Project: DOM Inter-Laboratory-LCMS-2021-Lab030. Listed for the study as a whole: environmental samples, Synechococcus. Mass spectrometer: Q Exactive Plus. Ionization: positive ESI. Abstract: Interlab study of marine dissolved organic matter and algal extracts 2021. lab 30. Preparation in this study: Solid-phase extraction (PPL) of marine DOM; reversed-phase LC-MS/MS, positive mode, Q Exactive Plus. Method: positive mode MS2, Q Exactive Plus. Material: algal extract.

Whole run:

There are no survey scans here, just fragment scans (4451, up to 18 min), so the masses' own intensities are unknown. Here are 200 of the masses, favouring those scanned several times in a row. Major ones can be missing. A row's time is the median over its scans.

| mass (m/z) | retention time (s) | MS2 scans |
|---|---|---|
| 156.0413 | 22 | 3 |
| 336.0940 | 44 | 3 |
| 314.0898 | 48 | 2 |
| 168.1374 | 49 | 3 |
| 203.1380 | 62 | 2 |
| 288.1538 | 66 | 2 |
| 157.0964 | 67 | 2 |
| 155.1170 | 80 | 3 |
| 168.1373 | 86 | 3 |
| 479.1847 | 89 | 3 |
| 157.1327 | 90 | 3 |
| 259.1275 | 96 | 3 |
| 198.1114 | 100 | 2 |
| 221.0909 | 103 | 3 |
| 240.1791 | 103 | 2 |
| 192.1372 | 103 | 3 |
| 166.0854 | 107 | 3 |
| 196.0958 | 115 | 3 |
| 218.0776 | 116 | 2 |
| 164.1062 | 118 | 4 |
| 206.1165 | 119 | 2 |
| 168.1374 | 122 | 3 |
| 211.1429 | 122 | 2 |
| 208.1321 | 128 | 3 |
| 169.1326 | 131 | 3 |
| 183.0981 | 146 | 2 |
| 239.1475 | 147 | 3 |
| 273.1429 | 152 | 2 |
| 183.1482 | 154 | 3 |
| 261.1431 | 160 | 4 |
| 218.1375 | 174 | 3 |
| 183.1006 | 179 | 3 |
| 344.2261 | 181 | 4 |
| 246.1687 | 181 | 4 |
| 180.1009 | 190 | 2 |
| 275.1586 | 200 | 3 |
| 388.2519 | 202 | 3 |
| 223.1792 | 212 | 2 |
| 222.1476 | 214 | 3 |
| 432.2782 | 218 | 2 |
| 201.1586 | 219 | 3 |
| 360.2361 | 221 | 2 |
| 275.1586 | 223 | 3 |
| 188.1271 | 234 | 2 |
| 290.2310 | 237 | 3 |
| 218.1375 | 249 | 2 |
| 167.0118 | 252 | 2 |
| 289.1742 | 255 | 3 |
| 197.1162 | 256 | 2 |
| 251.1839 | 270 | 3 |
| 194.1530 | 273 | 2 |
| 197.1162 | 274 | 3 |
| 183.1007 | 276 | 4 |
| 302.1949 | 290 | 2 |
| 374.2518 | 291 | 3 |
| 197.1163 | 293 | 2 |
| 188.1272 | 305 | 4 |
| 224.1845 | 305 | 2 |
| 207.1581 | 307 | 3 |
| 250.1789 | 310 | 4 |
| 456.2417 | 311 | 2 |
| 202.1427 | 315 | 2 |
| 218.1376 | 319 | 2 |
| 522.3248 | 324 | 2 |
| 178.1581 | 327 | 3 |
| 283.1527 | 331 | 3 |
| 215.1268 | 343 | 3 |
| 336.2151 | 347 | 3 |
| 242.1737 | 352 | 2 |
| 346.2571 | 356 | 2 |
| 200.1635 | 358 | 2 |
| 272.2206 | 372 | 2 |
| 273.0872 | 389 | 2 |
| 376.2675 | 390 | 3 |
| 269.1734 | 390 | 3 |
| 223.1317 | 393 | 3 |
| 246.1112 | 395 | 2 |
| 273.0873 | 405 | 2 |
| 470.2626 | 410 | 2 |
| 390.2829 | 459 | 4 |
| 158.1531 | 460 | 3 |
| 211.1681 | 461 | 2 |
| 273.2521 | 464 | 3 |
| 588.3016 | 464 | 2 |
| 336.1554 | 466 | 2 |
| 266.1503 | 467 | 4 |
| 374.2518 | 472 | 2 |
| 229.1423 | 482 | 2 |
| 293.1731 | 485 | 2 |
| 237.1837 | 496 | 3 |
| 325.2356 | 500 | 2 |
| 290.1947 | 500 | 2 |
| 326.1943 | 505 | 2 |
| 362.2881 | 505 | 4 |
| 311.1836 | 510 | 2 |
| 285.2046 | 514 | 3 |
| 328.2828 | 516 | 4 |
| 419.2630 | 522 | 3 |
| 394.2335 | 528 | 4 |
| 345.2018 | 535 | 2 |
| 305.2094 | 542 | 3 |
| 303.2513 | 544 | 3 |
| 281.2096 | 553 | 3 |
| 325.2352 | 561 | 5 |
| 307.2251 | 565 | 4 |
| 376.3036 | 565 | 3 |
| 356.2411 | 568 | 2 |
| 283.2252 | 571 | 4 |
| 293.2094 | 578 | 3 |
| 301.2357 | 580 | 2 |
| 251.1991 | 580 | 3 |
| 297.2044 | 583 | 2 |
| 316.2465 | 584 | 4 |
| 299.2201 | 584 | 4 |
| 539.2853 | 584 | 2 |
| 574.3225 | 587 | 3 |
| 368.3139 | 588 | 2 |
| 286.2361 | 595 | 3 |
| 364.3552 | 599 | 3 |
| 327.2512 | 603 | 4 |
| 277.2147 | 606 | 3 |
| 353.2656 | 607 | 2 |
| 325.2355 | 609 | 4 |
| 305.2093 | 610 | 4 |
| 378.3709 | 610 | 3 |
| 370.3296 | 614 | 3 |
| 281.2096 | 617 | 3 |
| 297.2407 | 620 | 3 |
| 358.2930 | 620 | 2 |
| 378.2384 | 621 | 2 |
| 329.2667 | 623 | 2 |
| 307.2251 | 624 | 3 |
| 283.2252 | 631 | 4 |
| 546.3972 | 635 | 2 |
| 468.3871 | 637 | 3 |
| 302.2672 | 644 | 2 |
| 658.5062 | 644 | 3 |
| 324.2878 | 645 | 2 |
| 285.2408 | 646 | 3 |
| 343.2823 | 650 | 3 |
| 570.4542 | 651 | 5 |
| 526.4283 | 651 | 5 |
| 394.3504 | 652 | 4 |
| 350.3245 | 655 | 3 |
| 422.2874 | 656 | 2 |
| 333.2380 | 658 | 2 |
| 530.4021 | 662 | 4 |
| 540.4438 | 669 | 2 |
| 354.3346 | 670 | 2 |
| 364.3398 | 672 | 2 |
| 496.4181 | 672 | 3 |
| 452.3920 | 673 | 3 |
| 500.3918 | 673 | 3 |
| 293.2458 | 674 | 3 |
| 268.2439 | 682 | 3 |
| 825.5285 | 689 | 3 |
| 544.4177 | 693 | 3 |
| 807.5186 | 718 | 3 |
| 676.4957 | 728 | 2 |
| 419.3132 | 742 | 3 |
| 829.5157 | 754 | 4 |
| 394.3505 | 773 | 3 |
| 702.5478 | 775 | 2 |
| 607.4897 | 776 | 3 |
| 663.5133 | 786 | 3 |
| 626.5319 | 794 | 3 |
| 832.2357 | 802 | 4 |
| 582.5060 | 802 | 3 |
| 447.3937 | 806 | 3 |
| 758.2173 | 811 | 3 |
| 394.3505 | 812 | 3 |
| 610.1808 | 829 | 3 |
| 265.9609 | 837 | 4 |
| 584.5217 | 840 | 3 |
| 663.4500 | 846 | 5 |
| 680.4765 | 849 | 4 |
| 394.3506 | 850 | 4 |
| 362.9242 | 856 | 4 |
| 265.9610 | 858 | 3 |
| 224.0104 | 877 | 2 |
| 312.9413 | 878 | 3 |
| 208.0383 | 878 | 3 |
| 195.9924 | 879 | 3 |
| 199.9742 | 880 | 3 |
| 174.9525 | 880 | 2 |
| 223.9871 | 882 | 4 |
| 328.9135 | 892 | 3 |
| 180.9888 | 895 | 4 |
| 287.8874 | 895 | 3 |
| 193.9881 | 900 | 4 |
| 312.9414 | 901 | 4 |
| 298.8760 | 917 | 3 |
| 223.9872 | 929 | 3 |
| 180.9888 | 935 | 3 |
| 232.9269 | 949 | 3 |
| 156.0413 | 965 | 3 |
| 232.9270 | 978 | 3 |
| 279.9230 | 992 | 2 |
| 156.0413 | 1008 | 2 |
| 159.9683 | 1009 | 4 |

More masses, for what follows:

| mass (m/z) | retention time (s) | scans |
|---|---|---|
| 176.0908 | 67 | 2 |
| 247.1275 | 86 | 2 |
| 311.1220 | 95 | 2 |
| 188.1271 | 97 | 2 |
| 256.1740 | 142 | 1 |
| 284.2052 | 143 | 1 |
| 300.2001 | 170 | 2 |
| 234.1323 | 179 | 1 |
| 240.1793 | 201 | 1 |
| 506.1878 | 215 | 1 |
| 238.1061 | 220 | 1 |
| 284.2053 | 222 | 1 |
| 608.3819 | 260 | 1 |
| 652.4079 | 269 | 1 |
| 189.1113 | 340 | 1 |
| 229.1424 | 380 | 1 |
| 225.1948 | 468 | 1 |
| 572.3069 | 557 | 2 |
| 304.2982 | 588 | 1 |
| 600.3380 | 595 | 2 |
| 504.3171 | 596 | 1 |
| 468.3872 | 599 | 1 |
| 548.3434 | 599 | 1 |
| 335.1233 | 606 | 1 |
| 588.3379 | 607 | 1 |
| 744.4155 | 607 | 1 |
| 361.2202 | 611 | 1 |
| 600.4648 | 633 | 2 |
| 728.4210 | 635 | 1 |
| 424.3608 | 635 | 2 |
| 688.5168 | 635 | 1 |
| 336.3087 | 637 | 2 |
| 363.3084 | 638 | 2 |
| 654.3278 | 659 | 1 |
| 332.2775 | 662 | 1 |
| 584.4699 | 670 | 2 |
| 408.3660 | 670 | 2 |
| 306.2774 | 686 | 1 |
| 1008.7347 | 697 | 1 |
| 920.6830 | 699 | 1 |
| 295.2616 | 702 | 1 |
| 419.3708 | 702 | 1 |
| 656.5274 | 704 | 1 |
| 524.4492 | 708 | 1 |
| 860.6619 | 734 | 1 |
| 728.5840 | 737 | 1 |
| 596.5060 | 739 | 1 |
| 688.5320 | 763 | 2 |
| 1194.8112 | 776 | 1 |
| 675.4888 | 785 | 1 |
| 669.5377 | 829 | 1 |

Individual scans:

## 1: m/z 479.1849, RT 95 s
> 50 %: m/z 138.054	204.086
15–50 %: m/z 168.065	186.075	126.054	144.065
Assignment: [M+H-H2O]+ of C19H32N2O13; probably (NAG)(NAM)-None, CC(=O)NC1C(OC2C(CO)OC(O)C(NC(C)=O)C2OC(C)C(=O)O)OC(CO)C(O)C1O or a near isomer. Estimated probability 0.82. Likely class: Organooxygen compounds.
Peaks:
126.054 = C6H8NO2+
138.054 = C7H8NO2+
144.065 = C6H10NO3+
168.065 = C8H10NO3+
186.075 = C8H12NO4+
204.086 = C8H14NO5+
Possible structures (probability):
(NAG)(NAM)-None, CC(=O)NC1C(OC2C(CO)OC(O)C(NC(C)=O)C2OC(C)C(=O)O)OC(CO)C(O)C1O as [M+H-H2O]+ (0.48)
(NAG)(anNAM)-None, CC(=O)NC1C(OC2C3COC(O3)C(NC(C)=O)C2OC(C)C(=O)O)OC(CO)C(O)C1O as [M+H]+ (0.07)
beta-MurNAc-(1->4)-GlcpNAc, CC(=O)NC1C(O)OC(CO)C(OC2OC(CO)C(O)C(OC(C)C(=O)O)C2NC(C)=O)C1O as [M+H-H2O]+ (0.07)
CC(=O)NC1C(OC(=O)C(C)OC2C(O)C(CO)OC(O)C2NC(C)=O)OC(CO)C(O)C1O as [M+H-H2O]+ (0.03)
other (0.35)

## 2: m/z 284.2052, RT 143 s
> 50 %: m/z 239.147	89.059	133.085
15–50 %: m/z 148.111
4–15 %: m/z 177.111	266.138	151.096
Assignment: Tentatively 3,6,9,12,15-Pentaoxaheptadecan-1-ol, CCOCCOCCOCCOCCOCCO (C12H26O6, [M+NH4]+). Estimated probability 0.54. Likely class: Organooxygen compounds.
Peaks:
89.059 = C4H9O2+
133.085 = C6H13O3+
151.096 = C6H15O4+
239.147 = C10H23O6+ (C2H7N lost)
Possible structures for C12H26O6 [M+NH4]+ (probability):
3,6,9,12,15-Pentaoxaheptadecan-1-ol, CCOCCOCCOCCOCCOCCO (0.54)
other (0.46)

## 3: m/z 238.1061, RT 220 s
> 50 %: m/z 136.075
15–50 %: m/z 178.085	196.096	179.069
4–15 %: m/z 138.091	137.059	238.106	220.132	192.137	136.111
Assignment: Tentatively methyl (2S)-2-acetamido-3-(4-hydroxyphenyl)propanoate, COC(=O)C(Cc1ccc(O)cc1)NC(C)=O (C12H15NO4, [M+H]+). Estimated probability 0.64.
Peaks:
136.075 = C8H10NO+
136.111 = C9H14N+
137.059 = C8H9O2+
138.091 = C8H12NO+
178.085 = C10H12NO2+ (C2H4O2 lost)
179.069 = C10H11O3+ (C2H5NO lost)
196.096 = C10H14NO3+ (C2H2O lost)
238.106 = C12H16NO4+ (precursor)
Possible structures for C12H15NO4 [M+H]+ (probability):
methyl (2S)-2-acetamido-3-(4-hydroxyphenyl)propanoate, COC(=O)C(Cc1ccc(O)cc1)NC(C)=O (0.64)
other (0.36)

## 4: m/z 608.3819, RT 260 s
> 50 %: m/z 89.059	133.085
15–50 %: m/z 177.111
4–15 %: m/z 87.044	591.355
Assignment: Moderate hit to HO-PEG13-OH, OCCOCCOCCOCCOCCOCCOCCOCCOCCOCCOCCOCCOCCO; C26H54O14 as [M+NH4]+. The formula is firmer than the structure.
Peaks:
87.044 = C4H7O2+
89.059 = C4H9O2+
133.085 = C6H13O3+
177.111 = C8H17O4+
591.355 = C26H55O14+ (NH3 lost)

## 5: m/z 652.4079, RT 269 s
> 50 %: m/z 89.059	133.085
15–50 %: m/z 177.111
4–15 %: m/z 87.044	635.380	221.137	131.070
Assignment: C28H58O15, [M+NH4]+: HO-PEG14-OH or an isomer (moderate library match). C(O)COCCOCCOCCOCCOCCOCCOCCOCCOCCOCCOCCOCCOCCO.
Peaks:
87.044 = C4H7O2+
89.059 = C4H9O2+
131.070 = C6H11O3+
133.085 = C6H13O3+
177.111 = C8H17O4+
221.137 = C10H21O5+

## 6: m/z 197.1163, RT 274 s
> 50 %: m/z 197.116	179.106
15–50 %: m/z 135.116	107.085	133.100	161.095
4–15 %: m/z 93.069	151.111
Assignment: Neutral formula C11H16O3 ([M+H]+); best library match Loliolide, SMILES CC1(C)CC(O)CC2(C)OC(=O)C=C12.
Peaks:
93.069 = C7H9+
107.085 = C8H11+ (C3H6O3 lost)
133.100 = C10H13+ (CH2O2 + H2O lost)
135.116 = C10H15+ (CH2O3 lost)
151.111 = C10H15O+ (CH2O2 lost)
161.095 = C11H13O+ (2 H2O lost)
179.106 = C11H15O2+ (H2O lost)
197.116 = C11H17O3+ (precursor)

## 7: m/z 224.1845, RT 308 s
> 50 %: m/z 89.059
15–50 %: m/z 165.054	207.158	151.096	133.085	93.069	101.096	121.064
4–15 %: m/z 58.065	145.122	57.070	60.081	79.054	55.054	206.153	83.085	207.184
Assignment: C10H22O4, seen as [M+NH4]+; assigned to Triethylene glycol monobutyl ether, CCCCOCCOCCOCCO. Estimated probability 0.94.
Peaks:
55.054 = C4H7+
57.070 = C4H9+
79.054 = C6H7+
83.085 = C6H11+
89.059 = C4H9O2+
93.069 = C7H9+
101.096 = C6H13O+
145.122 = C8H17O2+
151.096 = C6H15O4+ (C4H11N lost)
207.158 = C10H23O4+ (NH3 lost)
Possible structures for C10H22O4 [M+NH4]+ (probability):
Triethylene glycol monobutyl ether, CCCCOCCOCCOCCO (0.94)
other (0.06)

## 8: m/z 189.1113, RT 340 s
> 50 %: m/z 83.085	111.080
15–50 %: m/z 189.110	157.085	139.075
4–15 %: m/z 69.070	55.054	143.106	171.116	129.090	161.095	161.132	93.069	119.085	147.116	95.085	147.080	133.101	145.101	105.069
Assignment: [M+H]+ of C9H16O4; a weak lead is Suberic acid monomethyl ester, COC(=O)CCCCCCC(=O)O or something close to it. Estimated probability 0.51.
Peaks:
55.054 = C4H7+
69.070 = C5H9+
83.085 = C6H11+
93.069 = C7H9+
95.085 = C7H11+ (C2H6O4 lost)
105.069 = C8H9+
111.080 = C7H11O+ (C2H6O3 lost)
129.090 = C7H13O2+ (C2H4O2 lost)
139.075 = C8H11O2+
143.106 = C8H15O2+ (CH2O2 lost)
157.085 = C8H13O3+ (CH4O lost)
189.110 = C9H17O4+ (precursor)
Possible structures for C9H16O4 [M+H]+ (probability):
Suberic acid monomethyl ester, COC(=O)CCCCCCC(=O)O (0.34)
Azelaic acid, O=C(O)CCCCCCCC(=O)O (0.10)
other (0.56)

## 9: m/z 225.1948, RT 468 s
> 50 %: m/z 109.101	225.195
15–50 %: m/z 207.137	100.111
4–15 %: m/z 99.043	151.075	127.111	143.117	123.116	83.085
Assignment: [M+H]+ of C13H24N2O; probably Dicyclohexylurea, O=C(NC1CCCCC1)NC1CCCCC1 or a near isomer. Estimated probability 0.74.
Peaks:
83.085 = C6H11+
100.111 = C6H14N+
109.101 = C8H13+
123.116 = C9H15+
127.111 = C8H15O+ (C5H10N2 lost)
143.117 = C7H15N2O+ (C6H10 lost)
225.195 = C13H25N2O+ (precursor)
Possible structures for C13H24N2O [M+H]+ (probability):
Dicyclohexylurea, O=C(NC1CCCCC1)NC1CCCCC1 (0.49)
other (0.51)

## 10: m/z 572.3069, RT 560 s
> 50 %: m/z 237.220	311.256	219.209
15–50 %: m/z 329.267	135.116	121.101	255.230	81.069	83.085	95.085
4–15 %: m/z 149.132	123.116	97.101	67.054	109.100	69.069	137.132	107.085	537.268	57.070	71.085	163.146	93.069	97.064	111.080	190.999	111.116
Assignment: Probably SQMG 16:1, C25H46O11S, as [M+NH4]+. Estimated probability 0.79.
Peaks:
57.070 = C4H9+
67.054 = C5H7+
69.069 = C5H9+
71.085 = C5H11+
81.069 = C6H9+
83.085 = C6H11+
93.069 = C7H9+
95.085 = C7H11+
97.064 = C6H9O+
97.101 = C7H13+
107.085 = C8H11+
109.100 = C8H13+
111.080 = C7H11O+
111.116 = C8H15+
121.101 = C9H13+
123.116 = C9H15+
135.116 = C10H15+
137.132 = C10H17+
149.132 = C11H17+
163.146 = C12H19+
190.999 = C6H7O5S+
219.209 = C16H27+
237.220 = C16H29O+
255.230 = C16H31O2+
311.256 = C19H35O3+
329.267 = C19H37O4+

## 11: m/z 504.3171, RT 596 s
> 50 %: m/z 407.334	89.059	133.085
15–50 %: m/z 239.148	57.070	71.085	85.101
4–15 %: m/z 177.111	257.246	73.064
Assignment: [M+NH4]+ of C22H46O9S; probably C12-alkyl-5-ethoxy-sulfate, CCCCCCCCCCCCOCCOCCOCCOCCOCCOS(=O)(=O)O or a near isomer. Estimated probability 0.74. Likely class: Organic sulfuric acids and derivatives.
Peaks:
57.070 = C4H9+
71.085 = C5H11+
73.064 = C4H9O+
85.101 = C6H13+
89.059 = C4H9O2+
133.085 = C6H13O3+
177.111 = C8H17O4+
239.148 = C10H23O6+
257.246 = C16H33O2+
407.334 = C22H47O6+ (H3NO3S lost)

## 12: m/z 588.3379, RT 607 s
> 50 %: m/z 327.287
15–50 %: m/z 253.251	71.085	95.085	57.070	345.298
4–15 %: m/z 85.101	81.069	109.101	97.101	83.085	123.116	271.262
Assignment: Tentatively the lipid SQMG 17:0 (C26H50O11S, [M+NH4]+). Estimated probability 0.83.
Peaks:
57.070 = C4H9+
71.085 = C5H11+
81.069 = C6H9+
83.085 = C6H11+
85.101 = C6H13+
95.085 = C7H11+
97.101 = C7H13+
109.101 = C8H13+
123.116 = C9H15+
253.251 = C17H33O+
271.262 = C17H35O2+
327.287 = C20H39O3+
345.298 = C20H41O4+

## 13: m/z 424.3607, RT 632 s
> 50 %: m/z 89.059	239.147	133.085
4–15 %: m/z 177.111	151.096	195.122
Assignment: [M+NH4]+ of C22H46O6; probably Laureth-5, CCCCCCCCCCCCOCCOCCOCCOCCOCCO or a near isomer. Estimated probability 0.78. Likely class: Organooxygen compounds.
Peaks:
151.096 = C6H15O4+
195.122 = C8H19O5+
239.147 = C10H23O6+
Possible structures for C22H46O6 [M+NH4]+ (probability):
Laureth-5, CCCCCCCCCCCCOCCOCCOCCOCCOCCO (0.49)
CCCCCCCCCCC(C)OCCOCCOCCOCCOCCO (0.17)
CCCCCCCCCC(CC)OCCOCCOCCOCCOCCO (0.09)
CCCCCCCC(CCCC)OCCOCCOCCOCCOCCO (0.04)
other (0.21)

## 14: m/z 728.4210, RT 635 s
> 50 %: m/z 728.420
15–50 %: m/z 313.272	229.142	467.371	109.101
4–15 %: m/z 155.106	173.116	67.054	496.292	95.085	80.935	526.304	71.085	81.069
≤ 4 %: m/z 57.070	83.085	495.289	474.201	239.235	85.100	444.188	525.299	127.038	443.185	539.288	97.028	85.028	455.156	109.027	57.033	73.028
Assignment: Tentatively the lipid SQDG 25:1;O (C34H62O13S, [M+NH4]+). Estimated probability 0.81.
Peaks:
57.033 = C3H5O+
57.070 = C4H9+
67.054 = C5H7+
71.085 = C5H11+
73.028 = C3H5O2+
81.069 = C6H9+
83.085 = C6H11+
85.028 = C4H5O2+
85.100 = C6H13+
95.085 = C7H11+
97.028 = C5H5O2+
109.027 = C6H5O2+
109.101 = C8H13+
127.038 = C6H7O3+
155.106 = C9H15O2+
173.116 = C9H17O3+
229.142 = C12H21O4+
239.235 = C16H31O+
313.272 = C19H37O3+
444.188 = C17H34NO10S+
455.156 = C18H31O11S+
467.371 = C28H51O5+
496.292 = C23H46NO8S+
728.420 = C34H66NO13S+ (precursor)

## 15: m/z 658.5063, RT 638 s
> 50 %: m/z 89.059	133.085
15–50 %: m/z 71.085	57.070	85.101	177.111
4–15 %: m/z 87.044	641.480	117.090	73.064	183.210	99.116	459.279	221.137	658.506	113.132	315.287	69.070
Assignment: [M+NH4]+ of C33H68O11; a weak lead is C13-Alcohol-10-ethoxylate, CCCCCCCCCCCCCOCCOCCOCCOCCOCCOCCOCCOCCOCCOCCO or something close to it. Estimated probability 0.53.
Peaks:
57.070 = C4H9+
69.070 = C5H9+
71.085 = C5H11+
73.064 = C4H9O+
85.101 = C6H13+
87.044 = C4H7O2+
89.059 = C4H9O2+
99.116 = C7H15+
113.132 = C8H17+
117.090 = C6H13O2+
133.085 = C6H13O3+
177.111 = C8H17O4+
183.210 = C13H27+
221.137 = C10H21O5+
315.287 = C19H39O3+
459.279 = C20H43O11+
641.480 = C33H69O11+ (NH3 lost)
658.506 = C33H72NO11+ (precursor)
Possible structures for C33H68O11 [M+NH4]+ (probability):
C13-Alcohol-10-ethoxylate, CCCCCCCCCCCCCOCCOCCOCCOCCOCCOCCOCCOCCOCCOCCO (0.38)
CC(C)CCCCCCCCCCOCCOCCOCCOCCOCCOCCOCCOCCOCCOCCO (0.04)
other (0.58)

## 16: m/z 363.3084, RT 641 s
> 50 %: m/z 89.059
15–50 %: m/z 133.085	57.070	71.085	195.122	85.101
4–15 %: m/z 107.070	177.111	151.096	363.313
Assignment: Neutral formula C20H42O5 ([M+H]+); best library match 3,6,9,12-Tetraoxatetracosan-1-ol, SMILES CCCCCCCCCCCCOCCOCCOCCOCCO. Branching and double-bond position are not determined by this spectrum.
Peaks:
57.070 = C4H9+
71.085 = C5H11+
85.101 = C6H13+
107.070 = C4H11O3+
151.096 = C6H15O4+
195.122 = C8H19O5+

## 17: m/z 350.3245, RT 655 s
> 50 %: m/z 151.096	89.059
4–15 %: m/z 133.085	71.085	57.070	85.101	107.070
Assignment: [M+NH4]+ of C19H40O4; a weak lead is 2-[2-(2-tridecoxyethoxy)ethoxy]ethanol, CCCCCCCCCCCCCOCCOCCOCCO or something close to it. Estimated probability 0.58.
Peaks:
57.070 = C4H9+
71.085 = C5H11+
85.101 = C6H13+
107.070 = C4H11O3+
151.096 = C6H15O4+

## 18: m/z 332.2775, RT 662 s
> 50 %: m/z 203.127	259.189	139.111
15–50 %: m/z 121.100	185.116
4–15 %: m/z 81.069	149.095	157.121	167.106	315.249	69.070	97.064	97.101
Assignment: C18H34O4, seen as [M+NH4]+; assigned to Dibutyl sebacate, CCCCOC(=O)CCCCCCCCC(=O)OCCCC. Estimated probability 0.94.
Peaks:
69.070 = C5H9+
81.069 = C6H9+
97.064 = C6H9O+
97.101 = C7H13+
121.100 = C9H13+
139.111 = C9H15O+
149.095 = C10H13O+
157.121 = C9H17O2+
167.106 = C10H15O2+
203.127 = C10H19O4+
259.189 = C14H27O4+ (C4H11N lost)
Possible structures for C18H34O4 [M+NH4]+ (probability):
Dibutyl sebacate, CCCCOC(=O)CCCCCCCCC(=O)OCCCC (0.94)
other (0.06)

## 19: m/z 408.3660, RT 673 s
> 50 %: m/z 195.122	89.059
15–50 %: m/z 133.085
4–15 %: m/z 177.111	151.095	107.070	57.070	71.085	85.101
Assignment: [M+NH4]+ of C22H46O5; a weak lead is 2-[2-[2-(2-tetradecoxyethoxy)ethoxy]ethoxy]ethanol, CCCCCCCCCCCCCCOCCOCCOCCOCCO or something close to it. Estimated probability 0.64.
Peaks:
57.070 = C4H9+
71.085 = C5H11+
85.101 = C6H13+
107.070 = C4H11O3+
151.095 = C6H15O4+
195.122 = C8H19O5+

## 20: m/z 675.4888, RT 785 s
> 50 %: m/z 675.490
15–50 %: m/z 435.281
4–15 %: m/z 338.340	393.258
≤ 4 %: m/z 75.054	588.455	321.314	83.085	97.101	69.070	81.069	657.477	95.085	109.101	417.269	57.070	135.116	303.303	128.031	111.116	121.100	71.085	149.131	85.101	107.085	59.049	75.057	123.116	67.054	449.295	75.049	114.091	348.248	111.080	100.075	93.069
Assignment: [M+Na]+ of C37H68N2O7; a weak lead is CC(C)CCCCCCCC=CCCC(=O)OC(CCCCCCCCCCCC(C)C)CC(=O)NCC(=O)NC(CO)C(=O)O or something close to it. Estimated probability 0.51.
Peaks:
57.070 = C4H9+
59.049 = C3H7O+
67.054 = C5H7+
69.070 = C5H9+
71.085 = C5H11+
81.069 = C6H9+
83.085 = C6H11+
85.101 = C6H13+
93.069 = C7H9+
95.085 = C7H11+
97.101 = C7H13+
100.075 = C5H10NO+
107.085 = C8H11+
109.101 = C8H13+
111.080 = C7H11O+
111.116 = C8H15+
114.091 = C6H12NO+
121.100 = C9H13+
123.116 = C9H15+
128.031 = C3H7NNaO3+
135.116 = C10H15+
149.131 = C11H17+
303.303 = C22H39+
321.314 = C22H41O+
338.340 = C22H44NO+
348.248 = C19H35NNaO3+
393.258 = C21H38NaO5+
417.269 = C22H38N2NaO4+
435.281 = C22H40N2NaO5+
588.455 = C34H63NNaO5+ (C3H5NO2 lost)
657.477 = C37H66N2NaO6+ (H2O lost)
675.490 = C37H68N2NaO7+ (precursor)
Possible structures for C37H68N2O7 [M+Na]+ (probability):
CC(C)CCCCCCCC=CCCC(=O)OC(CCCCCCCCCCCC(C)C)CC(=O)NCC(=O)NC(CO)C(=O)O (0.14)
CCCCCC=CCCCCCCCC(=O)OC(CCCCCCCC)CCCCCCCC(=O)NCC(=O)NC(CO)C(=O)O (0.06)
other (0.80)

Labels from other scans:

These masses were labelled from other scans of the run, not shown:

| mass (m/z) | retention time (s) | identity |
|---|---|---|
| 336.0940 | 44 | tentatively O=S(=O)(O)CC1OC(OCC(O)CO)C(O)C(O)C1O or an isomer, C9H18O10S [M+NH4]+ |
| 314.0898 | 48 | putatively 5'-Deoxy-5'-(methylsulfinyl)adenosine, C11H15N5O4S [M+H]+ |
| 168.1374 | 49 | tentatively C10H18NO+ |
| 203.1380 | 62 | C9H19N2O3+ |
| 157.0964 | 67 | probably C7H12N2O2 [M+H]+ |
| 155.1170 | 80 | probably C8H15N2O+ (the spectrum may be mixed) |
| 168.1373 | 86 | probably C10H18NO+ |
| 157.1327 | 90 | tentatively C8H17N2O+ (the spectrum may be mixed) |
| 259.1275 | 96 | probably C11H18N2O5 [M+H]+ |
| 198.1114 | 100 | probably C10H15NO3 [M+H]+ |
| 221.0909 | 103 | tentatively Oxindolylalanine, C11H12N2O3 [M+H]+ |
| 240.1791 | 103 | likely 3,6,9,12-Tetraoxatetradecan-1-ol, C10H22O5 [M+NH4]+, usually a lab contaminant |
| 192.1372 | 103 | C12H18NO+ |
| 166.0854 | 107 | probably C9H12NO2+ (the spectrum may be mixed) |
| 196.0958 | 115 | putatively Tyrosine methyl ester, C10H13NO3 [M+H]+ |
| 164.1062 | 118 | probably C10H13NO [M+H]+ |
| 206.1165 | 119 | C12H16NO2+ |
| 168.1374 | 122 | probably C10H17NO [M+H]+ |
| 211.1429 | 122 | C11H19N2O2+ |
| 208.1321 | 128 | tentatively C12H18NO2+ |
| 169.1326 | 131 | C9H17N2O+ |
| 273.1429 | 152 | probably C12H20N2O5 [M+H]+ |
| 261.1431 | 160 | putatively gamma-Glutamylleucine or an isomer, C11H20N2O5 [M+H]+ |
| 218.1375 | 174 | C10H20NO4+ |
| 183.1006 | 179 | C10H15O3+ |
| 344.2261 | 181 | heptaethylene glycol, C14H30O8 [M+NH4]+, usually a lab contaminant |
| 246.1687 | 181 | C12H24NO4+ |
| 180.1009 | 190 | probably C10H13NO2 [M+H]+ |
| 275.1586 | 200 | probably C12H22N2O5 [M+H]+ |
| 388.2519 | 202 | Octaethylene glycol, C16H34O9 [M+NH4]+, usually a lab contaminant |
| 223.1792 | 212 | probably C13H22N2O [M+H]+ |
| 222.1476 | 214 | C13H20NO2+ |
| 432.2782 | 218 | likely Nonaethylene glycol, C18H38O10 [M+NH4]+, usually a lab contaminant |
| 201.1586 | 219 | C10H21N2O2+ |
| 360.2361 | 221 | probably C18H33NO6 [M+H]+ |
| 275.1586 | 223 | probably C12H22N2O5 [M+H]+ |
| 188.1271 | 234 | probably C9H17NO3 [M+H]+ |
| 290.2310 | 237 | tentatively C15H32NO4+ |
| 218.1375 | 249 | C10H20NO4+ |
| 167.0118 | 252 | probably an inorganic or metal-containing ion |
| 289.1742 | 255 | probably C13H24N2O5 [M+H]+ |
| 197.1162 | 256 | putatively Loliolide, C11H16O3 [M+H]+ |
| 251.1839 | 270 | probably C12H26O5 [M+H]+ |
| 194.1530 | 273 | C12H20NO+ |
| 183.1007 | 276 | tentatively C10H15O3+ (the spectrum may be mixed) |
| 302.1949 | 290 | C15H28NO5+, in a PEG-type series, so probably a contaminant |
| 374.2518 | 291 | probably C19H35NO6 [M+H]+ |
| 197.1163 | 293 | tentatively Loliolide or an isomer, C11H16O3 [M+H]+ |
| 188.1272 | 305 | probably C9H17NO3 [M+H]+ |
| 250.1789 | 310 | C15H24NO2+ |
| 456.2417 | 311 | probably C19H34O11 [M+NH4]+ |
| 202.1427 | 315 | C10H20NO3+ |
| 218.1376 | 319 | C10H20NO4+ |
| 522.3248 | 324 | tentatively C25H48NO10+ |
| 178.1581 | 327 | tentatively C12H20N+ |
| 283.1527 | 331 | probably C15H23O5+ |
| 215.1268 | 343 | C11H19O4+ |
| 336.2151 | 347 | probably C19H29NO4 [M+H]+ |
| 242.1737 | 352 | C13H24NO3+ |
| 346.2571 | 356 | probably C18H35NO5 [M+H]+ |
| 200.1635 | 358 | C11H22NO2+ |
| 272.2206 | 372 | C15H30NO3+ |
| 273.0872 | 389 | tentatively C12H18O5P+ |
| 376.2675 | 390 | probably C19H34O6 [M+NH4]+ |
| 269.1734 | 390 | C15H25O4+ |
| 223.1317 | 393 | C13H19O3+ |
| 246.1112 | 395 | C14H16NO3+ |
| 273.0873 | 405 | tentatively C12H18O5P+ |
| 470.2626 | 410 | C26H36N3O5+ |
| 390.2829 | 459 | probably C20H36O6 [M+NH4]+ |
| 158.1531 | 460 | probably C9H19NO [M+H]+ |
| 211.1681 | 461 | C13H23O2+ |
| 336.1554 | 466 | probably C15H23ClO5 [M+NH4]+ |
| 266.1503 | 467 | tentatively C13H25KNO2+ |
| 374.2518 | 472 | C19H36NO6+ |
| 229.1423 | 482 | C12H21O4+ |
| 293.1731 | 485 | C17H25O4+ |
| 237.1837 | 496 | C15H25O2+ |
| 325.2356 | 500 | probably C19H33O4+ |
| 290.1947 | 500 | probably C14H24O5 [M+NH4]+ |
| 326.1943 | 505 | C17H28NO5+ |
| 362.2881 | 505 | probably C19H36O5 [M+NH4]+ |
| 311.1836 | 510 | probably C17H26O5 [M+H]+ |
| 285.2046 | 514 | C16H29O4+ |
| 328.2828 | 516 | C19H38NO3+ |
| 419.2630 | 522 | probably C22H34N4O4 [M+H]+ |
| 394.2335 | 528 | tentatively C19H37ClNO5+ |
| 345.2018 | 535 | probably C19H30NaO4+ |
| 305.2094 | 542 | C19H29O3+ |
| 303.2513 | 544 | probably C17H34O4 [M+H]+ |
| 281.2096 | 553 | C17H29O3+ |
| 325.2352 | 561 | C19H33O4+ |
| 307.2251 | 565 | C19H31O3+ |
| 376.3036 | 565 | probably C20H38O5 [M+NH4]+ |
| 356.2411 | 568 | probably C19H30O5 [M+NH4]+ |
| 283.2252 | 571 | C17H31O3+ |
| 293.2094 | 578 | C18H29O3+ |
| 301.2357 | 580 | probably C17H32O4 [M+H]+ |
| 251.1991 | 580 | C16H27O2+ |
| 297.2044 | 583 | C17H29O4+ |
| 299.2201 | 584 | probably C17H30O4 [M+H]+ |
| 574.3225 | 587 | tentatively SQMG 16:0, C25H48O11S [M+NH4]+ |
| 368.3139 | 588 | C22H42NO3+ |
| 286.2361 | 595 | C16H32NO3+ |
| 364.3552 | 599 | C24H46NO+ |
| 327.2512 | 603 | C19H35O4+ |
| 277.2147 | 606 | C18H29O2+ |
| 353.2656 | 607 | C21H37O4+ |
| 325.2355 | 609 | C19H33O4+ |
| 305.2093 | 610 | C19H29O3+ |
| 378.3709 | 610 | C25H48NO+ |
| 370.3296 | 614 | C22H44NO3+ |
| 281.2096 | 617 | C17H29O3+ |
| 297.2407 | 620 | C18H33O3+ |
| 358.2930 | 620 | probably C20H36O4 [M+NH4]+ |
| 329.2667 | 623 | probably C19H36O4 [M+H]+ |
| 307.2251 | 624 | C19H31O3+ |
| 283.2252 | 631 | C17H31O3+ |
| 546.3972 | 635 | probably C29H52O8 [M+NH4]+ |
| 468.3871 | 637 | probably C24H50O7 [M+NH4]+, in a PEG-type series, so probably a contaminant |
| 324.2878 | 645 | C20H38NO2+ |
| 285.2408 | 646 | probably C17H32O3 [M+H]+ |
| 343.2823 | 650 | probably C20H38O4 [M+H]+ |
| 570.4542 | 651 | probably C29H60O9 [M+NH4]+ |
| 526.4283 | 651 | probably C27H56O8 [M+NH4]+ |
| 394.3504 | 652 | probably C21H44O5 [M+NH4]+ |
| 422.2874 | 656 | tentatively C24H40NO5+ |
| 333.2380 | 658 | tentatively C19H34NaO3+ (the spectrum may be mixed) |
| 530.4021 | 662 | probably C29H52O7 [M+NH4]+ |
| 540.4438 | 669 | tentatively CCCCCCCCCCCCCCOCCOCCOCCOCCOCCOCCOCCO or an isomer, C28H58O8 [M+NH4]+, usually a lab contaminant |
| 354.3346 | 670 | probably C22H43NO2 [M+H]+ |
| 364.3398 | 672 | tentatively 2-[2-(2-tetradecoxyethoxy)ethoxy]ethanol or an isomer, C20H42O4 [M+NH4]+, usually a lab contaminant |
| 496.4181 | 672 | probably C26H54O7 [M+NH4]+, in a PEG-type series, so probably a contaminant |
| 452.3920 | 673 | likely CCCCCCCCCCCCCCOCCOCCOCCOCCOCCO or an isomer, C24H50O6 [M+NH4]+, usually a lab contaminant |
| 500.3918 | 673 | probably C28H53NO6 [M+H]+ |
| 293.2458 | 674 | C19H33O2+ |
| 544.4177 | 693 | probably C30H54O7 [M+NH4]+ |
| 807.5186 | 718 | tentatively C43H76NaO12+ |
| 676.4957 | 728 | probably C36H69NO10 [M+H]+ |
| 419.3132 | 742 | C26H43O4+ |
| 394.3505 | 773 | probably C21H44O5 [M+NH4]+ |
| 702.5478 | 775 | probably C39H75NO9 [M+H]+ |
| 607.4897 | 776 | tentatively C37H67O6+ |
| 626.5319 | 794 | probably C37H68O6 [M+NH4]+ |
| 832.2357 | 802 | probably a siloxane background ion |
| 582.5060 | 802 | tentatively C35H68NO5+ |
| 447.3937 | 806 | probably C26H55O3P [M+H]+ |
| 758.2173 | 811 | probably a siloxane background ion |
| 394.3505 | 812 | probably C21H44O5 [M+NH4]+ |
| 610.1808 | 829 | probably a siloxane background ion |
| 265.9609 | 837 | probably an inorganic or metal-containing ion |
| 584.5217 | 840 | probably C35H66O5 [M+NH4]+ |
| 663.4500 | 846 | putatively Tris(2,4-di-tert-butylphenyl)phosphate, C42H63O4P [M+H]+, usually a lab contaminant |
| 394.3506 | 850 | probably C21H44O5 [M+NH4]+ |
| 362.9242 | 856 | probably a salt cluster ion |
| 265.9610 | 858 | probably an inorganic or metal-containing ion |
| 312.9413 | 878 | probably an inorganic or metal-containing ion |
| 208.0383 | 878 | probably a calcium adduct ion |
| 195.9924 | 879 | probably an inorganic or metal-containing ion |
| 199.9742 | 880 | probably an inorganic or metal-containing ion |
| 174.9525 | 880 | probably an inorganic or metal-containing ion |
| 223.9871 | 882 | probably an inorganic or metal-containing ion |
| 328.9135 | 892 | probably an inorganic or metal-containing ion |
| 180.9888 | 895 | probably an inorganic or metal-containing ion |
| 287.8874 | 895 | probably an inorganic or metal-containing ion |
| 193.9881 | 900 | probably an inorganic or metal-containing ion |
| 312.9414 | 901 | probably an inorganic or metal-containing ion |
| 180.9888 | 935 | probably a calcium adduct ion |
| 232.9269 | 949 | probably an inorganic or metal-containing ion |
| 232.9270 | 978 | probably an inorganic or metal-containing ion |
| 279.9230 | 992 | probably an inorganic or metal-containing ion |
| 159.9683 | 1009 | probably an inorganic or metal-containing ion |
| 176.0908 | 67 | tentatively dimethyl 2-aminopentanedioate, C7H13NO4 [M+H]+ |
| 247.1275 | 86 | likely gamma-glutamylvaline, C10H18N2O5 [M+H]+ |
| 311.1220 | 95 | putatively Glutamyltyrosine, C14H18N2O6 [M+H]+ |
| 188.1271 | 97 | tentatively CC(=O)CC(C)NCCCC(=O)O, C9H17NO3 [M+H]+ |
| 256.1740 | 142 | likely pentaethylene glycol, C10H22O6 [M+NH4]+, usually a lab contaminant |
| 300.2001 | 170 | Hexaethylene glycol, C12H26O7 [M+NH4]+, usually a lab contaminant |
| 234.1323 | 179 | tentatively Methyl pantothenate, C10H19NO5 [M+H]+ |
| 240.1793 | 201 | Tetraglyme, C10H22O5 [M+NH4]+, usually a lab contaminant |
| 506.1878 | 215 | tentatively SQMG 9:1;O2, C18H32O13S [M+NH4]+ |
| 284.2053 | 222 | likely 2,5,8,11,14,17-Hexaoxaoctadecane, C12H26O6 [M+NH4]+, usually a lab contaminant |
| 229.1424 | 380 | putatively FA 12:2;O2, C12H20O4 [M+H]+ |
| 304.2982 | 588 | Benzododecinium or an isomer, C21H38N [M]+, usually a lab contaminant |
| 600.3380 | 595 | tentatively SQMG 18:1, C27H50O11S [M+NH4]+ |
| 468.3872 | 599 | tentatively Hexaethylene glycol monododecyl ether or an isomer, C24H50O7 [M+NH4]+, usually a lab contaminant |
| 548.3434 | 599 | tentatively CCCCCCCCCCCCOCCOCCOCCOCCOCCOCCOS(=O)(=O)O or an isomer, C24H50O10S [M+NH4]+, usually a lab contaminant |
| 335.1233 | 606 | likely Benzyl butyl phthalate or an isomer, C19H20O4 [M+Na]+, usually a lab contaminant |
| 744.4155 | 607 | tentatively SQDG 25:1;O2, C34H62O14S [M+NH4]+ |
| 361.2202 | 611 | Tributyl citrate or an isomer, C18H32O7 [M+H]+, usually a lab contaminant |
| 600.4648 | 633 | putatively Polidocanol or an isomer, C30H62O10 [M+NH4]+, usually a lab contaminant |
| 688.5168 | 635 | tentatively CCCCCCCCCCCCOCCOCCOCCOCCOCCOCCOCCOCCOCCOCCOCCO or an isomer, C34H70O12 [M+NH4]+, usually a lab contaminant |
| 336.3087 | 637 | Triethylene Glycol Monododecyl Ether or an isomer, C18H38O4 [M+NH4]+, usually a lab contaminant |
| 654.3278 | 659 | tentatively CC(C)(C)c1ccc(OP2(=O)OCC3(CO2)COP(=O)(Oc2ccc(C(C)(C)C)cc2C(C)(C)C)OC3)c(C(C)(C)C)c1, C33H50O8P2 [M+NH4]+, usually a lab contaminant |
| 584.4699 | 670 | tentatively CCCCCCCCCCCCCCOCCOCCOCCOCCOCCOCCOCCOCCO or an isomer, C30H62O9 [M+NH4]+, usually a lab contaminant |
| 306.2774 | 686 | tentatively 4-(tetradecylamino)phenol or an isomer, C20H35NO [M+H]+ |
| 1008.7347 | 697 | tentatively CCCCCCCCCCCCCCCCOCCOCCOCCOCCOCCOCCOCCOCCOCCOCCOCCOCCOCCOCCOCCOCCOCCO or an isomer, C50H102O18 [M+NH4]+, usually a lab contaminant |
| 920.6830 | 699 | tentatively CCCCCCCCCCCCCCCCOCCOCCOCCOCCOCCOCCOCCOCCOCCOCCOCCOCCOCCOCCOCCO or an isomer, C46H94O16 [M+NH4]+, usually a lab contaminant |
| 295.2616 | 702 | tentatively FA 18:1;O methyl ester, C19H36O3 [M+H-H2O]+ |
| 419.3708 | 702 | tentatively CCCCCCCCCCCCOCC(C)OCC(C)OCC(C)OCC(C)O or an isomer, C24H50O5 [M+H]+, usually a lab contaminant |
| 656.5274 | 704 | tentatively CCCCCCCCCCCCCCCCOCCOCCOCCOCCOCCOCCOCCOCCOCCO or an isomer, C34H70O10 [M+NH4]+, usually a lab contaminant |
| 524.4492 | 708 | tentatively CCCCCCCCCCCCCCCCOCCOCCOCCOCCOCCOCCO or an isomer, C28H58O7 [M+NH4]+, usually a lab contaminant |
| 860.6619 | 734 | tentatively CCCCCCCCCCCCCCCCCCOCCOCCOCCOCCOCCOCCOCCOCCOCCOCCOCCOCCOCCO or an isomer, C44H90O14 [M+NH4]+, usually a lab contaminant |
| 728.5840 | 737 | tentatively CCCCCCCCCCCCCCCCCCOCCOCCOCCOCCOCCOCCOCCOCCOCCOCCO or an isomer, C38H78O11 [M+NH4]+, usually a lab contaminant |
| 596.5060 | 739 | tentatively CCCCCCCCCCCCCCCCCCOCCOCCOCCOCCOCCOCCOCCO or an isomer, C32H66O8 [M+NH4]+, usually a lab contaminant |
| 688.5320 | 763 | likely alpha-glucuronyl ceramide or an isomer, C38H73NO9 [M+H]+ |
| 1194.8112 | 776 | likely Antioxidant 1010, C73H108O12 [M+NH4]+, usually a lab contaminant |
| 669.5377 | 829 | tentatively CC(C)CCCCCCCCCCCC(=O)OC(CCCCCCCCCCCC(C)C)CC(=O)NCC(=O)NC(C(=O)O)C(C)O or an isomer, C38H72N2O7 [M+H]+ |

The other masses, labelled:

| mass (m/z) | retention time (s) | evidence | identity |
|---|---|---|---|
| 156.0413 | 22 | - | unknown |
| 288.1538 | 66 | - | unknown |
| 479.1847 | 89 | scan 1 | likely (NAG)(NAM)-None or an isomer, C19H32N2O13 [M+H-H2O]+ |
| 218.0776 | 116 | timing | probably [M+Na]+ of the molecule that gives 196.0958 (putatively Tyrosine methyl ester) |
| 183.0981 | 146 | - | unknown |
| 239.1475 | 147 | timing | probably [M+H]+ of the molecule that gives 256.1740 (likely pentaethylene glycol), usually a lab contaminant |
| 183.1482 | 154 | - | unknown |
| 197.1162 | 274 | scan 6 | putatively Loliolide, C11H16O3 [M+H]+ |
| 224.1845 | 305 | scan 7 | Triethylene glycol monobutyl ether, C10H22O4 [M+NH4]+, usually a lab contaminant |
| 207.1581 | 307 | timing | probably [M+H]+ of the molecule that gives 224.1845 (Triethylene glycol monobutyl ether), usually a lab contaminant |
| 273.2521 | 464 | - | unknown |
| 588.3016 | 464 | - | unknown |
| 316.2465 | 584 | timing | probably [M+NH4]+ of the molecule that gives 299.2201 (C17H30O4) |
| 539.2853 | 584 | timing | probably [M+H-H2O]+ of the molecule that gives 574.3225 (tentatively SQMG 16:0) |
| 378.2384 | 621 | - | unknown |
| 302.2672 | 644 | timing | probably [M+NH4]+ of the molecule that gives 285.2408 (C17H32O3) |
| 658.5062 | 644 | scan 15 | tentatively C13-Alcohol-10-ethoxylate or an isomer, C33H68O11 [M+NH4]+, usually a lab contaminant |
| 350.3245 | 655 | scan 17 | tentatively 2-[2-(2-tridecoxyethoxy)ethoxy]ethanol or an isomer, C19H40O4 [M+NH4]+, usually a lab contaminant |
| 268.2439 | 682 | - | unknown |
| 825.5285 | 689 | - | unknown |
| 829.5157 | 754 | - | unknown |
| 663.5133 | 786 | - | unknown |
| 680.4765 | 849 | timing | probably [M+NH4]+ of the molecule that gives 663.4500 (putatively Tris(2,4-di-tert-butylphenyl)phosphate), usually a lab contaminant |
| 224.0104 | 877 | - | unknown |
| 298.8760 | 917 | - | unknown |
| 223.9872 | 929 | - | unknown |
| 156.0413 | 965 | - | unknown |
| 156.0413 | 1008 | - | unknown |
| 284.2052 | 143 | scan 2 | tentatively 3,6,9,12,15-Pentaoxaheptadecan-1-ol, C12H26O6 [M+NH4]+, usually a lab contaminant |
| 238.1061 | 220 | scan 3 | tentatively methyl (2S)-2-acetamido-3-(4-hydroxyphenyl)propanoate, C12H15NO4 [M+H]+ |
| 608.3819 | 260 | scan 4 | tentatively HO-PEG13-OH or an isomer, C26H54O14 [M+NH4]+, usually a lab contaminant |
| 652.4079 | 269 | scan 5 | tentatively HO-PEG14-OH or an isomer, C28H58O15 [M+NH4]+, usually a lab contaminant |
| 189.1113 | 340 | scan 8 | tentatively Suberic acid monomethyl ester or an isomer, C9H16O4 [M+H]+ |
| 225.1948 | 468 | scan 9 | likely Dicyclohexylurea or an isomer, C13H24N2O [M+H]+, usually a lab contaminant |
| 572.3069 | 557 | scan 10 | likely SQMG 16:1, C25H46O11S [M+NH4]+ |
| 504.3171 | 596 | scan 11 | likely C12-alkyl-5-ethoxy-sulfate or an isomer, C22H46O9S [M+NH4]+, usually a lab contaminant |
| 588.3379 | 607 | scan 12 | tentatively SQMG 17:0, C26H50O11S [M+NH4]+ |
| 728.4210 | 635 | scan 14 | tentatively SQDG 25:1;O, C34H62O13S [M+NH4]+ |
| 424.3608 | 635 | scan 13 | likely Laureth-5 or an isomer, C22H46O6 [M+NH4]+, usually a lab contaminant |
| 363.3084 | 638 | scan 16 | putatively 3,6,9,12-Tetraoxatetracosan-1-ol or an isomer, C20H42O5 [M+H]+, usually a lab contaminant |
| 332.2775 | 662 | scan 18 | Dibutyl sebacate, C18H34O4 [M+NH4]+, usually a lab contaminant |
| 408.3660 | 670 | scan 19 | tentatively 2-[2-[2-(2-tetradecoxyethoxy)ethoxy]ethoxy]ethanol or an isomer, C22H46O5 [M+NH4]+, usually a lab contaminant |
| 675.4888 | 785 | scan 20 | tentatively CC(C)CCCCCCCC=CCCC(=O)OC(CCCCCCCCCCCC(C)C)CC(=O)NCC(=O)NC(CO)C(=O)O or an isomer, C37H68N2O7 [M+Na]+ |

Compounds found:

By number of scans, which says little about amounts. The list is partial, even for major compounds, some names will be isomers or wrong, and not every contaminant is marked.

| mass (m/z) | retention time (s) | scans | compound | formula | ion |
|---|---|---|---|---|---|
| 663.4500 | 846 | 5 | putatively Tris(2,4-di-tert-butylphenyl)phosphate, usually a lab contaminant | C42H63O4P | [M+H]+ |
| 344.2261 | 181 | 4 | heptaethylene glycol, usually a lab contaminant | C14H30O8 | [M+NH4]+ |
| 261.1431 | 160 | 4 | putatively gamma-Glutamylleucine or an isomer | C11H20N2O5 | [M+H]+ |
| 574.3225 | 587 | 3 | tentatively SQMG 16:0 | C25H48O11S | [M+NH4]+ |
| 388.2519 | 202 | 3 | Octaethylene glycol, usually a lab contaminant | C16H34O9 | [M+NH4]+ |
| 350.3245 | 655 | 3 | tentatively 2-[2-(2-tridecoxyethoxy)ethoxy]ethanol or an isomer, usually a lab contaminant | C19H40O4 | [M+NH4]+ |
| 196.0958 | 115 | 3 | putatively Tyrosine methyl ester | C10H13NO3 | [M+H]+ |
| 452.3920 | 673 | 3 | likely CCCCCCCCCCCCCCOCCOCCOCCOCCOCCO or an isomer, usually a lab contaminant | C24H50O6 | [M+NH4]+ |
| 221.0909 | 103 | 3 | tentatively Oxindolylalanine | C11H12N2O3 | [M+H]+ |
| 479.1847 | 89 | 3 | likely (NAG)(NAM)-None or an isomer | C19H32N2O13 | [M+H-H2O]+ |
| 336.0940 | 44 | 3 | tentatively O=S(=O)(O)CC1OC(OCC(O)CO)C(O)C(O)C1O or an isomer | C9H18O10S | [M+NH4]+ |
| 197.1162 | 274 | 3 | putatively Loliolide | C11H16O3 | [M+H]+ |
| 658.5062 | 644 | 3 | tentatively C13-Alcohol-10-ethoxylate or an isomer, usually a lab contaminant | C33H68O11 | [M+NH4]+ |
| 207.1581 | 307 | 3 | Triethylene glycol monobutyl ether, usually a lab contaminant | C10H22O4 | probably [M+H]+ |
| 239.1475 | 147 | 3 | likely pentaethylene glycol, usually a lab contaminant | C10H22O6 | probably [M+H]+ |
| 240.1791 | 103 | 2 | likely 3,6,9,12-Tetraoxatetradecan-1-ol, usually a lab contaminant | C10H22O5 | [M+NH4]+ |
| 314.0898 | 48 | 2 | putatively 5'-Deoxy-5'-(methylsulfinyl)adenosine | C11H15N5O4S | [M+H]+ |
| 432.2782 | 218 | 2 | likely Nonaethylene glycol, usually a lab contaminant | C18H38O10 | [M+NH4]+ |
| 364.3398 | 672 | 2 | tentatively 2-[2-(2-tetradecoxyethoxy)ethoxy]ethanol or an isomer, usually a lab contaminant | C20H42O4 | [M+NH4]+ |
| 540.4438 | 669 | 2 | tentatively CCCCCCCCCCCCCCOCCOCCOCCOCCOCCOCCOCCO or an isomer, usually a lab contaminant | C28H58O8 | [M+NH4]+ |
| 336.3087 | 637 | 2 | Triethylene Glycol Monododecyl Ether or an isomer, usually a lab contaminant | C18H38O4 | [M+NH4]+ |
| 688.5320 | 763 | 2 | likely alpha-glucuronyl ceramide or an isomer | C38H73NO9 | [M+H]+ |
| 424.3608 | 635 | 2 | likely Laureth-5 or an isomer, usually a lab contaminant | C22H46O6 | [M+NH4]+ |
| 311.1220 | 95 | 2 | putatively Glutamyltyrosine | C14H18N2O6 | [M+H]+ |
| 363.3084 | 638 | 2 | putatively 3,6,9,12-Tetraoxatetracosan-1-ol or an isomer, usually a lab contaminant | C20H42O5 | [M+H]+ |
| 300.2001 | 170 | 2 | Hexaethylene glycol, usually a lab contaminant | C12H26O7 | [M+NH4]+ |
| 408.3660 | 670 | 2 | tentatively 2-[2-[2-(2-tetradecoxyethoxy)ethoxy]ethoxy]ethanol or an isomer, usually a lab contaminant | C22H46O5 | [M+NH4]+ |
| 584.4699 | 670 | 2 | tentatively CCCCCCCCCCCCCCOCCOCCOCCOCCOCCOCCOCCOCCO or an isomer, usually a lab contaminant | C30H62O9 | [M+NH4]+ |
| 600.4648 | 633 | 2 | putatively Polidocanol or an isomer, usually a lab contaminant | C30H62O10 | [M+NH4]+ |
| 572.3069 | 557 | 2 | likely SQMG 16:1 | C25H46O11S | [M+NH4]+ |
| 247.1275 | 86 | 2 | likely gamma-glutamylvaline | C10H18N2O5 | [M+H]+ |
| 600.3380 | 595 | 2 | tentatively SQMG 18:1 | C27H50O11S | [M+NH4]+ |
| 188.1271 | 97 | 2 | tentatively CC(=O)CC(C)NCCCC(=O)O | C9H17NO3 | [M+H]+ |
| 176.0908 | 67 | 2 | tentatively dimethyl 2-aminopentanedioate | C7H13NO4 | [M+H]+ |
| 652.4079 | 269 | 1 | tentatively HO-PEG14-OH or an isomer, usually a lab contaminant | C28H58O15 | [M+NH4]+ |
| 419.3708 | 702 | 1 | tentatively CCCCCCCCCCCCOCC(C)OCC(C)OCC(C)OCC(C)O or an isomer, usually a lab contaminant | C24H50O5 | [M+H]+ |
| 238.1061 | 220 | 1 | tentatively methyl (2S)-2-acetamido-3-(4-hydroxyphenyl)propanoate | C12H15NO4 | [M+H]+ |
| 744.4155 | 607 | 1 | tentatively SQDG 25:1;O2 | C34H62O14S | [M+NH4]+ |
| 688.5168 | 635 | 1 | tentatively CCCCCCCCCCCCOCCOCCOCCOCCOCCOCCOCCOCCOCCOCCOCCO or an isomer, usually a lab contaminant | C34H70O12 | [M+NH4]+ |
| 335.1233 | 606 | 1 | likely Benzyl butyl phthalate or an isomer, usually a lab contaminant | C19H20O4 | [M+Na]+ |
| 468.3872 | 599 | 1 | tentatively Hexaethylene glycol monododecyl ether or an isomer, usually a lab contaminant | C24H50O7 | [M+NH4]+ |
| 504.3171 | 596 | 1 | likely C12-alkyl-5-ethoxy-sulfate or an isomer, usually a lab contaminant | C22H46O9S | [M+NH4]+ |
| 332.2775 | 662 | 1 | Dibutyl sebacate, usually a lab contaminant | C18H34O4 | [M+NH4]+ |
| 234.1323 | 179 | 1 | tentatively Methyl pantothenate | C10H19NO5 | [M+H]+ |
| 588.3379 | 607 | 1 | tentatively SQMG 17:0 | C26H50O11S | [M+NH4]+ |
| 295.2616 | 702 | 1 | tentatively FA 18:1;O methyl ester | C19H36O3 | [M+H-H2O]+ |
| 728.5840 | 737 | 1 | tentatively CCCCCCCCCCCCCCCCCCOCCOCCOCCOCCOCCOCCOCCOCCOCCOCCO or an isomer, usually a lab contaminant | C38H78O11 | [M+NH4]+ |
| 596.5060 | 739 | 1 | tentatively CCCCCCCCCCCCCCCCCCOCCOCCOCCOCCOCCOCCOCCO or an isomer, usually a lab contaminant | C32H66O8 | [M+NH4]+ |
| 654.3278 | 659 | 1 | tentatively CC(C)(C)c1ccc(OP2(=O)OCC3(CO2)COP(=O)(Oc2ccc(C(C)(C)C)cc2C(C)(C)C)OC3)c(C(C)(C)C)c1, usually a lab contaminant | C33H50O8P2 | [M+NH4]+ |
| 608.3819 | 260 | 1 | tentatively HO-PEG13-OH or an isomer, usually a lab contaminant | C26H54O14 | [M+NH4]+ |
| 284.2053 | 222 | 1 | likely 2,5,8,11,14,17-Hexaoxaoctadecane, usually a lab contaminant | C12H26O6 | [M+NH4]+ |
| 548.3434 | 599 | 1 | tentatively CCCCCCCCCCCCOCCOCCOCCOCCOCCOCCOS(=O)(=O)O or an isomer, usually a lab contaminant | C24H50O10S | [M+NH4]+ |
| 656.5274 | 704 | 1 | tentatively CCCCCCCCCCCCCCCCOCCOCCOCCOCCOCCOCCOCCOCCOCCO or an isomer, usually a lab contaminant | C34H70O10 | [M+NH4]+ |
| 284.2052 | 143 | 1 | tentatively 3,6,9,12,15-Pentaoxaheptadecan-1-ol, usually a lab contaminant | C12H26O6 | [M+NH4]+ |
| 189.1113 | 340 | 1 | tentatively Suberic acid monomethyl ester or an isomer | C9H16O4 | [M+H]+ |
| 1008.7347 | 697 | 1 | tentatively CCCCCCCCCCCCCCCCOCCOCCOCCOCCOCCOCCOCCOCCOCCOCCOCCOCCOCCOCCOCCOCCOCCO or an isomer, usually a lab contaminant | C50H102O18 | [M+NH4]+ |
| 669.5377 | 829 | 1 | tentatively CC(C)CCCCCCCCCCCC(=O)OC(CCCCCCCCCCCC(C)C)CC(=O)NCC(=O)NC(C(=O)O)C(C)O or an isomer | C38H72N2O7 | [M+H]+ |
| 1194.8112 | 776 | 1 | likely Antioxidant 1010, usually a lab contaminant | C73H108O12 | [M+NH4]+ |
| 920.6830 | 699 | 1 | tentatively CCCCCCCCCCCCCCCCOCCOCCOCCOCCOCCOCCOCCOCCOCCOCCOCCOCCOCCOCCOCCO or an isomer, usually a lab contaminant | C46H94O16 | [M+NH4]+ |
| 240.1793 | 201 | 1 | Tetraglyme, usually a lab contaminant | C10H22O5 | [M+NH4]+ |
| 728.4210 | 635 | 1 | tentatively SQDG 25:1;O | C34H62O13S | [M+NH4]+ |
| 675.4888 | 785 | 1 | tentatively CC(C)CCCCCCCC=CCCC(=O)OC(CCCCCCCCCCCC(C)C)CC(=O)NCC(=O)NC(CO)C(=O)O or an isomer | C37H68N2O7 | [M+Na]+ |
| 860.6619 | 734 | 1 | tentatively CCCCCCCCCCCCCCCCCCOCCOCCOCCOCCOCCOCCOCCOCCOCCOCCOCCOCCOCCO or an isomer, usually a lab contaminant | C44H90O14 | [M+NH4]+ |
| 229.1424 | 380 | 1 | putatively FA 12:2;O2 | C12H20O4 | [M+H]+ |
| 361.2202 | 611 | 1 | Tributyl citrate or an isomer, usually a lab contaminant | C18H32O7 | [M+H]+ |
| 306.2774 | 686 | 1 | tentatively 4-(tetradecylamino)phenol or an isomer | C20H35NO | [M+H]+ |
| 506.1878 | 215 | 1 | tentatively SQMG 9:1;O2 | C18H32O13S | [M+NH4]+ |
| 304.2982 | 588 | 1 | Benzododecinium or an isomer, usually a lab contaminant | C21H38N | [M]+ |
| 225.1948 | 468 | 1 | likely Dicyclohexylurea or an isomer, usually a lab contaminant | C13H24N2O | [M+H]+ |
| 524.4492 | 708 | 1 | tentatively CCCCCCCCCCCCCCCCOCCOCCOCCOCCOCCOCCO or an isomer, usually a lab contaminant | C28H58O7 | [M+NH4]+ |